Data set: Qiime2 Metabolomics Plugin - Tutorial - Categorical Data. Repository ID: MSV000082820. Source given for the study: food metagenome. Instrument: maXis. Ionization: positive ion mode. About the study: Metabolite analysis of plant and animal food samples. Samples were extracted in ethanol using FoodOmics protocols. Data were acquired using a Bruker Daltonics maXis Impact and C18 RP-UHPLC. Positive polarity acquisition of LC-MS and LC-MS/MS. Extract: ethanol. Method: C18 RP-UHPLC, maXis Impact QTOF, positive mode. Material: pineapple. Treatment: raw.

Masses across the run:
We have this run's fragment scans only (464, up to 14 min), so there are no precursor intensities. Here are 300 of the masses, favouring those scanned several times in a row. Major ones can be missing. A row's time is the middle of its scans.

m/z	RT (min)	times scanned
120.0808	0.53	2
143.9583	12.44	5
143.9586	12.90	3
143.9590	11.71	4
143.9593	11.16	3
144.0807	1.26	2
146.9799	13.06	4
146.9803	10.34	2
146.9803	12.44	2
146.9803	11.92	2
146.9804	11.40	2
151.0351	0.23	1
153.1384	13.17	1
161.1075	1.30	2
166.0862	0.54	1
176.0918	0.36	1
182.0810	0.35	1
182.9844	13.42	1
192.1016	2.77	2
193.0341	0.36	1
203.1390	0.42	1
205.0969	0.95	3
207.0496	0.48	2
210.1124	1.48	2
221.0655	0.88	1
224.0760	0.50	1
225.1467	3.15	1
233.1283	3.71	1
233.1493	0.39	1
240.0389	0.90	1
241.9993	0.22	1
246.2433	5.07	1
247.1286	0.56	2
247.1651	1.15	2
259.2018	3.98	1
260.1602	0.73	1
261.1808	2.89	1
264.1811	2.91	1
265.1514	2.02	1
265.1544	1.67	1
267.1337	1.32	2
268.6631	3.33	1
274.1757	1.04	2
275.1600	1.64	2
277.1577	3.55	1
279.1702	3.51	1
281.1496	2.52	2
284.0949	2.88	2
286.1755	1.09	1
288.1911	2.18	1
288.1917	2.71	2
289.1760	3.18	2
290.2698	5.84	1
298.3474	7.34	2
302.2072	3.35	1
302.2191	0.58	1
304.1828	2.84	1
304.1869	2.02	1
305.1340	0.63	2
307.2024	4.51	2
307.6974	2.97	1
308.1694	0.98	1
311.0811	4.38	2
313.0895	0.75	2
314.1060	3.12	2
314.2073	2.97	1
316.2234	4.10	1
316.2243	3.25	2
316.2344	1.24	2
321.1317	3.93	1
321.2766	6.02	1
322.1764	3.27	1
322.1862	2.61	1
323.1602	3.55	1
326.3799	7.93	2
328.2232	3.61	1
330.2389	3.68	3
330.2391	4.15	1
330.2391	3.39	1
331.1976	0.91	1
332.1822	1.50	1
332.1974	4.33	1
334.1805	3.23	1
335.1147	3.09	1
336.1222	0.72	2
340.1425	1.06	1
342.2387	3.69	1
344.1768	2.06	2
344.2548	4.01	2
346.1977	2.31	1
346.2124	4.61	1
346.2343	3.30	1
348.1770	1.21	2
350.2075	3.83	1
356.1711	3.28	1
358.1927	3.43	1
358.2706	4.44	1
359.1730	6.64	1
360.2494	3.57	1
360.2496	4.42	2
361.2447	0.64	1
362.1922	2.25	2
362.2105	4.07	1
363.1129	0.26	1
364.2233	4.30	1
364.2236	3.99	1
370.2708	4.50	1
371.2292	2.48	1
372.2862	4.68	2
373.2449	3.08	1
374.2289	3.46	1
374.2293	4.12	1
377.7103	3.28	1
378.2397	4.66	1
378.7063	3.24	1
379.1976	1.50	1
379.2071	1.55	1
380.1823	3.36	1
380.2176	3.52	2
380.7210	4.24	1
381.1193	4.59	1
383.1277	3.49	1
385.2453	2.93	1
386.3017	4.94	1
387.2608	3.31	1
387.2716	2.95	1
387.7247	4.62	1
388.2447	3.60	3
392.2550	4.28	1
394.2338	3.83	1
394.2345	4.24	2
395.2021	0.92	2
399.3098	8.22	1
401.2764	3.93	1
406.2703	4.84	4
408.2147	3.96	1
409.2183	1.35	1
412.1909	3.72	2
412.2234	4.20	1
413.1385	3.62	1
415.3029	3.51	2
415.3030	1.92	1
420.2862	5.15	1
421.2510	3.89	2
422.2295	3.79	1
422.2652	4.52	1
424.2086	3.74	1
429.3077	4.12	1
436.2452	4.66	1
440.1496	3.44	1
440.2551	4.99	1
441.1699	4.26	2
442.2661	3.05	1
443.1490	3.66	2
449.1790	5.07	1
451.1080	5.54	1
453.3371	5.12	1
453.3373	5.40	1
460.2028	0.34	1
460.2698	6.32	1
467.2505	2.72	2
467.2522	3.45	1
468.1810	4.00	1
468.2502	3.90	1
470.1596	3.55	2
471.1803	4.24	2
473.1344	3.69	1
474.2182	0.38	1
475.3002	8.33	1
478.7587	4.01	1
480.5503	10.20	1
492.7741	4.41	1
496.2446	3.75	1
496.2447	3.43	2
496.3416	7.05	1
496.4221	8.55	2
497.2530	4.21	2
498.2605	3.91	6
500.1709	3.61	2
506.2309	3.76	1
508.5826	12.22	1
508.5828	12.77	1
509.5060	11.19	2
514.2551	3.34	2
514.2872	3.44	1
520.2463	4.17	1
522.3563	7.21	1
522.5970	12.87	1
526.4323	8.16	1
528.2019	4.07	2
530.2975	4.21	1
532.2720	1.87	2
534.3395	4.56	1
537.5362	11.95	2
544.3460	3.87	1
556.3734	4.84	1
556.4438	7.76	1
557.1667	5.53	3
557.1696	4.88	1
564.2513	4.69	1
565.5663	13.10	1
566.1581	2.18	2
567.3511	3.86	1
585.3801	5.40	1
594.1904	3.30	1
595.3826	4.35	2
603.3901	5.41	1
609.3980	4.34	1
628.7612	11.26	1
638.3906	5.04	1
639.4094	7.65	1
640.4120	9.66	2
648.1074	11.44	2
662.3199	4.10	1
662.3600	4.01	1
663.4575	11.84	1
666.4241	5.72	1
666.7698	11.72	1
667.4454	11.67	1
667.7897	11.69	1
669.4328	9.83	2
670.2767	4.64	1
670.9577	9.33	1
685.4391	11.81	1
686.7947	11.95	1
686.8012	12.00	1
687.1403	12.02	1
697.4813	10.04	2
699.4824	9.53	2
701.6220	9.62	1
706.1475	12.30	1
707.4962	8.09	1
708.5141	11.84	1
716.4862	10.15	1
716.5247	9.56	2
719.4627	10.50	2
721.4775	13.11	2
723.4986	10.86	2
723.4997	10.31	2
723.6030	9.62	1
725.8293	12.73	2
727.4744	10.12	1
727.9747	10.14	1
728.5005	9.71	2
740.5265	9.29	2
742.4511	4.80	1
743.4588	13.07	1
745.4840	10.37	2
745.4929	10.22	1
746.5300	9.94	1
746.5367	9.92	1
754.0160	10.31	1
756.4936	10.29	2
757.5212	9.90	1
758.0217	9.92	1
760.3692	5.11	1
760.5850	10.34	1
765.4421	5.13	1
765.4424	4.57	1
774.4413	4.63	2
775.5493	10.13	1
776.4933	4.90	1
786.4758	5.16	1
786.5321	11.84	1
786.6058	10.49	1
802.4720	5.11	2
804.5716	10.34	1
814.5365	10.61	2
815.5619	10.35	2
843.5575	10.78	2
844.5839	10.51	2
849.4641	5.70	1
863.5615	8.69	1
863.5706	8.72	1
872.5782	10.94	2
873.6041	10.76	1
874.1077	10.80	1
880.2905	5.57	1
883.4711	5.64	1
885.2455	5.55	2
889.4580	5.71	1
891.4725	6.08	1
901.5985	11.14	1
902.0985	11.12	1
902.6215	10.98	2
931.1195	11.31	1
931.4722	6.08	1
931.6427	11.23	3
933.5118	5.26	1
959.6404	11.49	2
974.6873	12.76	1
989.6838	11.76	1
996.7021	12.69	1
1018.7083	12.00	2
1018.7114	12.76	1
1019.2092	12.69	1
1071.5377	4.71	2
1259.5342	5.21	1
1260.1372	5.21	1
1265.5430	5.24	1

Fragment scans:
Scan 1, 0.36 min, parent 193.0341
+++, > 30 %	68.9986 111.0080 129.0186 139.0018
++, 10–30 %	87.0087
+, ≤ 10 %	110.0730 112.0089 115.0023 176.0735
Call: Level 2: Citric acid | C6H8O7 | [M+H]+ | O=C(O)CC(O)(CC(=O)O)C(=O)O

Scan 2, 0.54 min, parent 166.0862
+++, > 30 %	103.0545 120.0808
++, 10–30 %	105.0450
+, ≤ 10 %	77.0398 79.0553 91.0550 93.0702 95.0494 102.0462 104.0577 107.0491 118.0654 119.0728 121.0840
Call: [M+H]+ of Phenylalanine (C9H11NO2); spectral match. NC(Cc1ccccc1)C(=O)O

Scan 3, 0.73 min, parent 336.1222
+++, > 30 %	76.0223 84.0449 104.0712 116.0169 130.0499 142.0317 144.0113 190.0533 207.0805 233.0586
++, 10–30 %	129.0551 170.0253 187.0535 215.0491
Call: Likely Glutathione ethyl ester, CCOC(=O)CNC(=O)C(CS)NC(=O)CCC(N)C(=O)O or a close isomer (C12H21N3O6S, [M+H]+).

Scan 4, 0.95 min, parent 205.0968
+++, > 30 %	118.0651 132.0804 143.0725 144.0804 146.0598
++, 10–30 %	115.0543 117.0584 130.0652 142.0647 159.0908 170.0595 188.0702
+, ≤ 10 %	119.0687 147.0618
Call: Putatively Tryptophan (C11H12N2O2, [M+H]+): c12ccccc1[nH]cc2CC(N)C(=O)O

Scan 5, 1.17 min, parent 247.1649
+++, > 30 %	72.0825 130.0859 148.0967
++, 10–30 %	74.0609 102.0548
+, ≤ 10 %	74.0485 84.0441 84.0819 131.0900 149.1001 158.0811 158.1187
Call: Likely CCOC(=O)C(NC(=O)C(N)C(C)C)C(C)O or a close isomer (C11H22N2O4, [M+H]+).

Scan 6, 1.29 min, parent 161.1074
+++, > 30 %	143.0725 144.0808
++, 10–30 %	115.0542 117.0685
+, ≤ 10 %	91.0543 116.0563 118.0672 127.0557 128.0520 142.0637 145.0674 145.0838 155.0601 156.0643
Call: [M+H]+ of C10H12N2, probably Tryptamine, NCCc1c[nH]c2ccccc12.
Possible structures for C10H12N2 [M+H]+ (probability):
- Tryptamine, NCCc1c[nH]c2ccccc12 0.83
- something else 0.17

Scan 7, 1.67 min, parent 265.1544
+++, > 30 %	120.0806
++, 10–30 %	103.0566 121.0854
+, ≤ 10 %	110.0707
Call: Tentatively Phenylalanylvaline, CC(C)C(NC(=O)C(N)Cc1ccccc1)C(=O)O or a related isomer (C14H20N2O3, [M+H]+).

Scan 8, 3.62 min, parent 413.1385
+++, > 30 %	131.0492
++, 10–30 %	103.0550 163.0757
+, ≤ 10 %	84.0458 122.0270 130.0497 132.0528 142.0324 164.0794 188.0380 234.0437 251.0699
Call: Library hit: COc1cc(C=CCNC(CCC(=O)NC(CS)C(=O)O)C(=O)O)ccc1O; C18H24N2O7S; [M+H]+.

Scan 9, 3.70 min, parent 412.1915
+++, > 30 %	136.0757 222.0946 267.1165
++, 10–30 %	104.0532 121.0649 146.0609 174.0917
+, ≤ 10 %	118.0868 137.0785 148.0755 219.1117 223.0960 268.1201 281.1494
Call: Likely Met-Tyr-Val, CSCCC(N)C(=O)NC(Cc1ccc(O)cc1)C(=O)NC(C(=O)O)C(C)C or a close isomer (C19H29N3O5S, [M+H]+).

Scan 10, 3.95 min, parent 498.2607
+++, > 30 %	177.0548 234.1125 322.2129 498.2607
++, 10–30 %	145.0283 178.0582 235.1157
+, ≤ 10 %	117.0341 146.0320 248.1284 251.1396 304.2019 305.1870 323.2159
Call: [M+H]+, C27H35N3O6, COc1cc(C=CC(=O)NCCCCNCCCNC(=O)C=Cc2ccc(O)c(OC)c2)ccc1O, Di-feruloyl-spermidine [level 2]

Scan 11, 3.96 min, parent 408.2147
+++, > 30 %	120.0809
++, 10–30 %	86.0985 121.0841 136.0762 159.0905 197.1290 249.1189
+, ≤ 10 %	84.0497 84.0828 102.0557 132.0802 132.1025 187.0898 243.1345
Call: Tentatively Phe-Ile-Glu, CCC(C)C(NC(=O)C(N)Cc1ccccc1)C(=O)NC(CCC(=O)O)C(=O)O or a related isomer (C20H29N3O6, [M+H]+).

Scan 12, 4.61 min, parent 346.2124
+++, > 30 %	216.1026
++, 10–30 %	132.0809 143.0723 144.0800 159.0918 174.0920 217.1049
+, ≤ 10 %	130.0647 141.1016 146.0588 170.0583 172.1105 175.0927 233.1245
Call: Tentatively CCOC(=O)C(Cc1c[nH]c2ccccc12)NC(=O)C(N)CC(C)C or a related isomer (C19H27N3O3, [M+H]+). Likely class: Carboxylic acids and derivatives.

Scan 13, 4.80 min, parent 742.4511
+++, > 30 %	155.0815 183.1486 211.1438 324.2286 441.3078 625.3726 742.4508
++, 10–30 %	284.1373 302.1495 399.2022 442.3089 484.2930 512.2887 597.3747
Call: Tentatively CCC(C)C(NC(=O)C(NC(=O)C1CCCN1C(=O)C(Cc1ccccc1)NC(=O)C1CCCN1C(=O)CN)C(C)CC)C(=O)NC(C(=O)O)C(C)C or a related isomer (C38H59N7O8, [M+H]+).
Possible structures for C38H59N7O8 [M+H]+ (probability):
- CCC(C)C(NC(=O)C(NC(=O)C1CCCN1C(=O)C(Cc1ccccc1)NC(=O)C1CCCN1C(=O)CN)C(C)CC)C(=O)NC(C(=O)O)C(C)C 0.42
- CCC(C)C(NC(=O)C1CCCN1C(=O)C(Cc1ccccc1)NC(=O)C1CCCN1C(=O)CN)C(=O)NC(CC(C)C)C(=O)NC(C(=O)O)C(C)C 0.12
- something else 0.46

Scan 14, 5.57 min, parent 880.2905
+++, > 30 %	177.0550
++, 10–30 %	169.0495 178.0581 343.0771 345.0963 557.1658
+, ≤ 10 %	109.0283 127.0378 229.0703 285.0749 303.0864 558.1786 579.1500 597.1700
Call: Tentatively COc1cc(C=CC(=O)OCC2OC(COC(C)=O)(OC3OC(COC(C)=O)C(O)C(OC(C)=O)C3OC(C)=O)C(OC(=O)C=Cc3ccc(O)c(OC)c3)C2O)ccc1O or a related isomer (C40H46O21, [M+NH4]+). Likely class: Carboxylic acids and derivatives.

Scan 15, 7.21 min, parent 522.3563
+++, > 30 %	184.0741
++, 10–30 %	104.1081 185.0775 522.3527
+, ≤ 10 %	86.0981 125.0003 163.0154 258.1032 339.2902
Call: Lipid: LPC 18:1 (C26H52NO7P, [M+H]+).

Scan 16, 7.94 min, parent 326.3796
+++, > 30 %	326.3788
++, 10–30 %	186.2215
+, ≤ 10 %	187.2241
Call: [M]+ of C22H48N: Didecyl-dimethylammonium, CCCCCCCCCC[N+](C)(C)CCCCCCCCCC, or an isomer much like it.

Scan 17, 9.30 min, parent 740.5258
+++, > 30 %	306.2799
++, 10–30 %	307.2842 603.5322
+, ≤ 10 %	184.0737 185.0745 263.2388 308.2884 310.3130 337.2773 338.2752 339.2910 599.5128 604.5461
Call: Tentatively LNAPE 18:2/N-18:2, CCCCCC=CCC=CCCCCCCCC(=O)NCCOP(=O)(O)OCC(O)COC(=O)CCCCCCCC=CCC=CCCCCC or a related isomer (C41H74NO8P, [M+H]+).

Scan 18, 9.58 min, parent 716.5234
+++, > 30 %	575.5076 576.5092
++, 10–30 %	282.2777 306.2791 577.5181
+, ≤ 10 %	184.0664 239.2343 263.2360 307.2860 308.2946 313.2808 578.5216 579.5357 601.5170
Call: Level 3: PE 34:2 | C39H74NO8P | [M+H]+. Only the total of carbons and double bonds is known.

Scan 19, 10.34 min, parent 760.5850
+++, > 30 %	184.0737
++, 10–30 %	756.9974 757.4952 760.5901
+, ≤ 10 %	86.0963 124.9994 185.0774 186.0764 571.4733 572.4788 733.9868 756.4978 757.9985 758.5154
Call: PC 34:1, C42H82NO8P, [M+H]+; phosphatidylcholine by its class-specific fragments.

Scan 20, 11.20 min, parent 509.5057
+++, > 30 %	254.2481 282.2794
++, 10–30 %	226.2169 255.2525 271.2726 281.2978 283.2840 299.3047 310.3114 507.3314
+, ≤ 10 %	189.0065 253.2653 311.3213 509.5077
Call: Tentatively N-[2-(tetradecanoylamino)ethyl]hexadecanamide, CCCCCCCCCCCCCCCC(=O)NCCNC(=O)CCCCCCCCCCCCC or a related isomer (C32H64N2O2, [M+H]+).

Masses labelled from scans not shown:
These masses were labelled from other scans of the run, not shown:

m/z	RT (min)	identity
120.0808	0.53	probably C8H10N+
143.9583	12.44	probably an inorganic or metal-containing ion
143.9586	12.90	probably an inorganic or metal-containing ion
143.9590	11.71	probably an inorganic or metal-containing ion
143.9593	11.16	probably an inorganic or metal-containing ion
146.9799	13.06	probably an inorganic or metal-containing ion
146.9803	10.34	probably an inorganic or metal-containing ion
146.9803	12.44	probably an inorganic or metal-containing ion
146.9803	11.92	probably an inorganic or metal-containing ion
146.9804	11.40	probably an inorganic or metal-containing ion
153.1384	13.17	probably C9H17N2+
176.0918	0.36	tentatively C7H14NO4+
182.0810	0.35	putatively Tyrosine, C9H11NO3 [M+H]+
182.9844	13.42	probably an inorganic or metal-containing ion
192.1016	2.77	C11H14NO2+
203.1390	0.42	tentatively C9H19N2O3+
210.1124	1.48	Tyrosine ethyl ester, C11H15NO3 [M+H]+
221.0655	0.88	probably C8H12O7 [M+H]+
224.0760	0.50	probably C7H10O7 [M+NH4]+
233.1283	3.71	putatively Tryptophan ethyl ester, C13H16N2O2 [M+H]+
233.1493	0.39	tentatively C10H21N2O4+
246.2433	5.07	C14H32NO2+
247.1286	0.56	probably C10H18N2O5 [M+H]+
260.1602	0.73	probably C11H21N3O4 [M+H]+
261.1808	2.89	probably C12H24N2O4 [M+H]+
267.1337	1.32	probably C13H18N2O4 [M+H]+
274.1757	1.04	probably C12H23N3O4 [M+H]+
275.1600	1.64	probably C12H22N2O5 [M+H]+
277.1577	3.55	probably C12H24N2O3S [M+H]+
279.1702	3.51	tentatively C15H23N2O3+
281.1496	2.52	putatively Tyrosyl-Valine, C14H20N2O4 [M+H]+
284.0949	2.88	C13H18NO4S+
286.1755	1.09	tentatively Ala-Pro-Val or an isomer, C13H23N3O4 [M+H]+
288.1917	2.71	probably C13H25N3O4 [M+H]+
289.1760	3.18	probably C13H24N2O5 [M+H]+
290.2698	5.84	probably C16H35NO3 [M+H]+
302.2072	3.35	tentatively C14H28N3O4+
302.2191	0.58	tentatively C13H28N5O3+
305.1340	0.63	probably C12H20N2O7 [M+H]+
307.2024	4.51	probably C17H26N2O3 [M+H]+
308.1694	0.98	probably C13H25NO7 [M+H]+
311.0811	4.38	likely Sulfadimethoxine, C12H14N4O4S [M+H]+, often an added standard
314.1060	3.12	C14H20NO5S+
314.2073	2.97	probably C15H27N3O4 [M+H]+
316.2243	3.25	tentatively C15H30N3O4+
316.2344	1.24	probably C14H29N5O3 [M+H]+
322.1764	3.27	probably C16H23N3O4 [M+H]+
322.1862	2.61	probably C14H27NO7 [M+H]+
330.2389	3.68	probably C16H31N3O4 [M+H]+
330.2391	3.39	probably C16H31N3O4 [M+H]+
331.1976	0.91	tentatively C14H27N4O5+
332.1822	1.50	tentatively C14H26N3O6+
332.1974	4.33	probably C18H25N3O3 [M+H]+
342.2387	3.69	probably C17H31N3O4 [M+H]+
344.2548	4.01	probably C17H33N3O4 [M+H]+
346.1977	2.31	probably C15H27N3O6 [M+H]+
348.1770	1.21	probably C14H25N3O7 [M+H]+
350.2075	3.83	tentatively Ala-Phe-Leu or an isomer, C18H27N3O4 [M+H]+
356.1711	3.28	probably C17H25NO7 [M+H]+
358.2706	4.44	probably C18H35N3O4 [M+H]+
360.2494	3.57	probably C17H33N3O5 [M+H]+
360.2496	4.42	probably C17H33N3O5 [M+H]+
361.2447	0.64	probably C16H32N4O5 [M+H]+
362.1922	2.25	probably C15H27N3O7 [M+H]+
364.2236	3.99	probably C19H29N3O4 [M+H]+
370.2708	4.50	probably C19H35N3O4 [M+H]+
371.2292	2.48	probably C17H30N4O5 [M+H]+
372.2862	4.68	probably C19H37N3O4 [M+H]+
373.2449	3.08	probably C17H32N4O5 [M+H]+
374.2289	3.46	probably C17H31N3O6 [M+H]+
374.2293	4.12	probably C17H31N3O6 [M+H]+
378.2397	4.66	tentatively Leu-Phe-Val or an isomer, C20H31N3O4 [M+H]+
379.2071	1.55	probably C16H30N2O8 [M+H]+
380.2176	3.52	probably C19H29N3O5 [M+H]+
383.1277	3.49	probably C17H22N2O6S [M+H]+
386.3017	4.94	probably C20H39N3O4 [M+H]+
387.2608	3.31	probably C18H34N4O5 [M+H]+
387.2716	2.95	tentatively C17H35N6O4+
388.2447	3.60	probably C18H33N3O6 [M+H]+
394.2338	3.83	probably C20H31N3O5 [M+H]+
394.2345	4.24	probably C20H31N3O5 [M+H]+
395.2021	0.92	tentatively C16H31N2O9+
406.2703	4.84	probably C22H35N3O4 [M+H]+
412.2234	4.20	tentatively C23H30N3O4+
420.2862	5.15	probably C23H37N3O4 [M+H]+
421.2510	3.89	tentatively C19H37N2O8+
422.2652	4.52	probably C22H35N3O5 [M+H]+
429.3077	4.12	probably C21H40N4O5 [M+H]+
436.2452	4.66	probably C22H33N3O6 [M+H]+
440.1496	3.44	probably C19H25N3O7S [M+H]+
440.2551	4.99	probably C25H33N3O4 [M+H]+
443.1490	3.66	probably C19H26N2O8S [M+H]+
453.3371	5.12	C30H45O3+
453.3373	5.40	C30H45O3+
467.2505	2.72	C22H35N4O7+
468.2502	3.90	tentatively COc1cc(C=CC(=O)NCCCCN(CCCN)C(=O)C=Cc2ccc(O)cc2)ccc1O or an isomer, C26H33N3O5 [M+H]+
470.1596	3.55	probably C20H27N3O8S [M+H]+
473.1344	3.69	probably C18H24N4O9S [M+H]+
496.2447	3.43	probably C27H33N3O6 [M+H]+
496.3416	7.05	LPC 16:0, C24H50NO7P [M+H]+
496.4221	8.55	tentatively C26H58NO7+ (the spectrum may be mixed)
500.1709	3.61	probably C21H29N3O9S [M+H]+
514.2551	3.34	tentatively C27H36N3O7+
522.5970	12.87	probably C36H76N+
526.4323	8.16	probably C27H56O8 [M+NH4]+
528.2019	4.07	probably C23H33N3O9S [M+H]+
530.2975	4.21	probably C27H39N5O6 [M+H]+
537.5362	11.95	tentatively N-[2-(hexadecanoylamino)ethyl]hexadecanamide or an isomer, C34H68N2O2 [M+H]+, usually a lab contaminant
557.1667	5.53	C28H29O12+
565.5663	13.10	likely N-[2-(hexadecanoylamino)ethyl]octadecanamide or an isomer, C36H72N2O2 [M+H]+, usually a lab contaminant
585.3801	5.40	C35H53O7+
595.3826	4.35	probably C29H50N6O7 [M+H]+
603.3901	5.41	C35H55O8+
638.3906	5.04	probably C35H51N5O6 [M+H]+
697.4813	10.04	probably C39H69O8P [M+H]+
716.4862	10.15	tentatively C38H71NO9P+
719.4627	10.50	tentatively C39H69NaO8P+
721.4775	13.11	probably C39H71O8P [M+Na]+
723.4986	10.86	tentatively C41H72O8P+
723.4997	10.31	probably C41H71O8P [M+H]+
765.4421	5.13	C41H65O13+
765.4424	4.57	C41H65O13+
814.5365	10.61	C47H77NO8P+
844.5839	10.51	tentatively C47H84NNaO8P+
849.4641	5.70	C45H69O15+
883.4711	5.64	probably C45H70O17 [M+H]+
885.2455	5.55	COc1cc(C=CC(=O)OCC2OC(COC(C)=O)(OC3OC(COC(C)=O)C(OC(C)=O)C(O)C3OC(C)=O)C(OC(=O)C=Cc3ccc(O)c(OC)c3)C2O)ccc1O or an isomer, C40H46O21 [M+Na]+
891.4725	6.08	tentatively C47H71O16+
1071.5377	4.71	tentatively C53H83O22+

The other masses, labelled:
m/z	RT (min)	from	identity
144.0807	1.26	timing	probably [M+H-NH3]+ of the molecule that gives 161.1075 (likely Tryptamine)
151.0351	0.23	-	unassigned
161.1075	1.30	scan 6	likely Tryptamine, C10H12N2 [M+H]+
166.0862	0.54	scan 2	putatively Phenylalanine, C9H11NO2 [M+H]+
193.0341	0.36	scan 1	putatively Citric acid, C6H8O7 [M+H]+
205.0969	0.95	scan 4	putatively Tryptophan, C11H12N2O2 [M+H]+
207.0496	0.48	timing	probably [M+H]+ of the molecule that gives 224.0760 (C7H10O7)
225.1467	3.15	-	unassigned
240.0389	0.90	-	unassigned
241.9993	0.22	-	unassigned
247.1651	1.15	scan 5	likely CCOC(=O)C(NC(=O)C(N)C(C)C)C(C)O or an isomer, C11H22N2O4 [M+H]+
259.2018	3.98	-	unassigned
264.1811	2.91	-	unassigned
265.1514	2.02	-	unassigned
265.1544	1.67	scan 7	tentatively Phenylalanylvaline or an isomer, C14H20N2O3 [M+H]+
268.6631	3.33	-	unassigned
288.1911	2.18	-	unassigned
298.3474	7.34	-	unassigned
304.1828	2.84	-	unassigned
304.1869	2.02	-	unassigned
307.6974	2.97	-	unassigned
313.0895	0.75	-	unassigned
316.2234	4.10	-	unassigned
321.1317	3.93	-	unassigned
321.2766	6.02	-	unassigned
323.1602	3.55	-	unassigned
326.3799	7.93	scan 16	Didecyl-dimethylammonium or an isomer, C22H48N [M]+, usually a lab contaminant
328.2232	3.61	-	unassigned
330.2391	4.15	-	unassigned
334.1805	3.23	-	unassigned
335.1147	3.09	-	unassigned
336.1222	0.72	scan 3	likely Glutathione ethyl ester or an isomer, C12H21N3O6S [M+H]+
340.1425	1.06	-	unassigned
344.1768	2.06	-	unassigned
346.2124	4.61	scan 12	tentatively CCOC(=O)C(Cc1c[nH]c2ccccc12)NC(=O)C(N)CC(C)C or an isomer, C19H27N3O3 [M+H]+
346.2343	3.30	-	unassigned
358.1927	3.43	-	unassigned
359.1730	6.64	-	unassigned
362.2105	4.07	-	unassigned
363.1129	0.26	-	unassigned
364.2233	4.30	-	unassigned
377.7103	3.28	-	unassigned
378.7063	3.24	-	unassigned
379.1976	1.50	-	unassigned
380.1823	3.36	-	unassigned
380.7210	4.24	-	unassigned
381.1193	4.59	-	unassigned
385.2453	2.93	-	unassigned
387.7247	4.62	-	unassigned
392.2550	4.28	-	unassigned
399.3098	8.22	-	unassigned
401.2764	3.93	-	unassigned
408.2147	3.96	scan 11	tentatively Phe-Ile-Glu or an isomer, C20H29N3O6 [M+H]+
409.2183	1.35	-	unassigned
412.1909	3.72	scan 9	likely Met-Tyr-Val or an isomer, C19H29N3O5S [M+H]+
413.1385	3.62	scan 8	putatively COc1cc(C=CCNC(CCC(=O)NC(CS)C(=O)O)C(=O)O)ccc1O, C18H24N2O7S [M+H]+
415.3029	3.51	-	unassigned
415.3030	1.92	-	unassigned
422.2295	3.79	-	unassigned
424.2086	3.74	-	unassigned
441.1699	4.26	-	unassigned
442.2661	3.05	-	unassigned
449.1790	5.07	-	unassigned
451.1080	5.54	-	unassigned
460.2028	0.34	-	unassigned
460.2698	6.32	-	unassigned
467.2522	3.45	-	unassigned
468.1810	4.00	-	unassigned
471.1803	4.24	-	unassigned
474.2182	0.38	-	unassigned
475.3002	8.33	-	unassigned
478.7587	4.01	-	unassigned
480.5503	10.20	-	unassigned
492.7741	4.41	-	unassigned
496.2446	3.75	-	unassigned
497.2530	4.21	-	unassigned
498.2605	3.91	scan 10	putatively Di-feruloyl-spermidine, C27H35N3O6 [M+H]+
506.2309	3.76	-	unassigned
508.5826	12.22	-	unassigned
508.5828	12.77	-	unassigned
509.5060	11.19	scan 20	tentatively N-[2-(tetradecanoylamino)ethyl]hexadecanamide or an isomer, C32H64N2O2 [M+H]+, usually a lab contaminant
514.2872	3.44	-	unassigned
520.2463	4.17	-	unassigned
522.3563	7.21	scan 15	LPC 18:1, C26H52NO7P [M+H]+
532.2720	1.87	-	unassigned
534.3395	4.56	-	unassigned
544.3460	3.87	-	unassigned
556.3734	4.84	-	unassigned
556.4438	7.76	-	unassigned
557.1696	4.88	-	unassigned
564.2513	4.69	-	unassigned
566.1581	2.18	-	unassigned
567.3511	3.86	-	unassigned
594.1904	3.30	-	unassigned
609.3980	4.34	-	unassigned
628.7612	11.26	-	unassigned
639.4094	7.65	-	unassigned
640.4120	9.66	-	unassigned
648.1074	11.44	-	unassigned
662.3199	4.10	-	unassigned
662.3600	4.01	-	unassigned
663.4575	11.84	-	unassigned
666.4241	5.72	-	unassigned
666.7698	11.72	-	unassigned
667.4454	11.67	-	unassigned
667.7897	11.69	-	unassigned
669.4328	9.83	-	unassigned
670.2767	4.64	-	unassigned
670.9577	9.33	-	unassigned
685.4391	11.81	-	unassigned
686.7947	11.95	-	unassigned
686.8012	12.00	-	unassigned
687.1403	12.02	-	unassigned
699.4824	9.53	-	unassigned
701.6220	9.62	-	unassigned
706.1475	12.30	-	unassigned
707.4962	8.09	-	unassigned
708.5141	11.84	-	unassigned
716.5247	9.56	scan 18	PE 34:2, C39H74NO8P [M+H]+
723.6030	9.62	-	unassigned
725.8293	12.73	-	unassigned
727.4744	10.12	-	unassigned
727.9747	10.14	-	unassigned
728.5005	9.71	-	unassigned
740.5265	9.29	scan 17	tentatively LNAPE 18:2/N-18:2 or an isomer, C41H74NO8P [M+H]+
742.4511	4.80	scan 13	tentatively CCC(C)C(NC(=O)C(NC(=O)C1CCCN1C(=O)C(Cc1ccccc1)NC(=O)C1CCCN1C(=O)CN)C(C)CC)C(=O)NC(C(=O)O)C(C)C or an isomer, C38H59N7O8 [M+H]+
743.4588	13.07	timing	probably [M+2Na-H]+ of the molecule that gives 721.4775 (C39H71O8P)
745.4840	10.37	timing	probably [M+Na]+ of the molecule that gives 723.4997 (C41H71O8P)
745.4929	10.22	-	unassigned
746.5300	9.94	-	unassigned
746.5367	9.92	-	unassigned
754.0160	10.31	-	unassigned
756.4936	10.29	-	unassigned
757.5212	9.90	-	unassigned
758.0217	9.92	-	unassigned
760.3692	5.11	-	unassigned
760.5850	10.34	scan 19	PC 34:1, C42H82NO8P [M+H]+
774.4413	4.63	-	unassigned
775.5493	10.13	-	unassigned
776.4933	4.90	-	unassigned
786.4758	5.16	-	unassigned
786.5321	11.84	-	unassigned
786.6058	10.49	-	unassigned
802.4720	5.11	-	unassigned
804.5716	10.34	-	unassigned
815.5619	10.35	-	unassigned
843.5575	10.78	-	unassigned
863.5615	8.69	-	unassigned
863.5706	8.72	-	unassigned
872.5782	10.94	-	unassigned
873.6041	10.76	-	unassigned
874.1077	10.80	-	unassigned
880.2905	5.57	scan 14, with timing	tentatively COc1cc(C=CC(=O)OCC2OC(COC(C)=O)(OC3OC(COC(C)=O)C(O)C(OC(C)=O)C3OC(C)=O)C(OC(=O)C=Cc3ccc(O)c(OC)c3)C2O)ccc1O or an isomer, C40H46O21 [M+NH4]+, though it may just be [M+NH4]+ of the molecule that gives 885.2455 (C40H46O21)
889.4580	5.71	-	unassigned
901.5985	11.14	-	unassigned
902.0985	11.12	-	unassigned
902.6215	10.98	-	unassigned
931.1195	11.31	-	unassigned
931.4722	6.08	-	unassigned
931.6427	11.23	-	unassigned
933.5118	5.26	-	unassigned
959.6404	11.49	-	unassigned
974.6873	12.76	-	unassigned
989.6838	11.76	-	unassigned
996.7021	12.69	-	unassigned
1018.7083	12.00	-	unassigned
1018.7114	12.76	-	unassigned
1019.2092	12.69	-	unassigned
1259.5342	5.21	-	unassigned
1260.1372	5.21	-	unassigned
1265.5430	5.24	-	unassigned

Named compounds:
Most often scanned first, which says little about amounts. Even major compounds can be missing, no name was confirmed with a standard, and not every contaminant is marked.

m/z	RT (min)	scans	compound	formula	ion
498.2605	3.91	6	putatively Di-feruloyl-spermidine	C27H35N3O6	[M+H]+
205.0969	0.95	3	putatively Tryptophan	C11H12N2O2	[M+H]+
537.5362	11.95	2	tentatively N-[2-(hexadecanoylamino)ethyl]hexadecanamide or an isomer, usually a lab contaminant	C34H68N2O2	[M+H]+
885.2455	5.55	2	COc1cc(C=CC(=O)OCC2OC(COC(C)=O)(OC3OC(COC(C)=O)C(OC(C)=O)C(O)C3OC(C)=O)C(OC(=O)C=Cc3ccc(O)c(OC)c3)C2O)ccc1O or an isomer	C40H46O21	[M+Na]+
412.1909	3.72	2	likely Met-Tyr-Val or an isomer	C19H29N3O5S	[M+H]+
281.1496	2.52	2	putatively Tyrosyl-Valine	C14H20N2O4	[M+H]+
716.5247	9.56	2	PE 34:2	C39H74NO8P	[M+H]+
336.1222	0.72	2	likely Glutathione ethyl ester or an isomer	C12H21N3O6S	[M+H]+
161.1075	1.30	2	likely Tryptamine	C10H12N2	[M+H]+
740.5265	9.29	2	tentatively LNAPE 18:2/N-18:2 or an isomer	C41H74NO8P	[M+H]+
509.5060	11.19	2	tentatively N-[2-(tetradecanoylamino)ethyl]hexadecanamide or an isomer, usually a lab contaminant	C32H64N2O2	[M+H]+
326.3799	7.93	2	Didecyl-dimethylammonium or an isomer, usually a lab contaminant	C22H48N	[M]+
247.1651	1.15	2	likely CCOC(=O)C(NC(=O)C(N)C(C)C)C(C)O or an isomer	C11H22N2O4	[M+H]+
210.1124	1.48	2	Tyrosine ethyl ester	C11H15NO3	[M+H]+
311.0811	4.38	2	likely Sulfadimethoxine, often an added standard	C12H14N4O4S	[M+H]+
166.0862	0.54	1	putatively Phenylalanine	C9H11NO2	[M+H]+
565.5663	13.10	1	likely N-[2-(hexadecanoylamino)ethyl]octadecanamide or an isomer, usually a lab contaminant	C36H72N2O2	[M+H]+
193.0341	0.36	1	putatively Citric acid	C6H8O7	[M+H]+
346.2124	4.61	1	tentatively CCOC(=O)C(Cc1c[nH]c2ccccc12)NC(=O)C(N)CC(C)C or an isomer	C19H27N3O3	[M+H]+
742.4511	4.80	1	tentatively CCC(C)C(NC(=O)C(NC(=O)C1CCCN1C(=O)C(Cc1ccccc1)NC(=O)C1CCCN1C(=O)CN)C(C)CC)C(=O)NC(C(=O)O)C(C)C or an isomer	C38H59N7O8	[M+H]+
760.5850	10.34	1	PC 34:1	C42H82NO8P	[M+H]+
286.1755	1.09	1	tentatively Ala-Pro-Val or an isomer	C13H23N3O4	[M+H]+
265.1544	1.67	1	tentatively Phenylalanylvaline or an isomer	C14H20N2O3	[M+H]+
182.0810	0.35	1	putatively Tyrosine	C9H11NO3	[M+H]+
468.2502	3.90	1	tentatively COc1cc(C=CC(=O)NCCCCN(CCCN)C(=O)C=Cc2ccc(O)cc2)ccc1O or an isomer	C26H33N3O5	[M+H]+
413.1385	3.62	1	putatively COc1cc(C=CCNC(CCC(=O)NC(CS)C(=O)O)C(=O)O)ccc1O	C18H24N2O7S	[M+H]+
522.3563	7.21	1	LPC 18:1	C26H52NO7P	[M+H]+
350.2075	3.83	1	tentatively Ala-Phe-Leu or an isomer	C18H27N3O4	[M+H]+
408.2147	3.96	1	tentatively Phe-Ile-Glu or an isomer	C20H29N3O6	[M+H]+
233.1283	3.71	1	putatively Tryptophan ethyl ester	C13H16N2O2	[M+H]+
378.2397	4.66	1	tentatively Leu-Phe-Val or an isomer	C20H31N3O4	[M+H]+
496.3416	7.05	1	LPC 16:0	C24H50NO7P	[M+H]+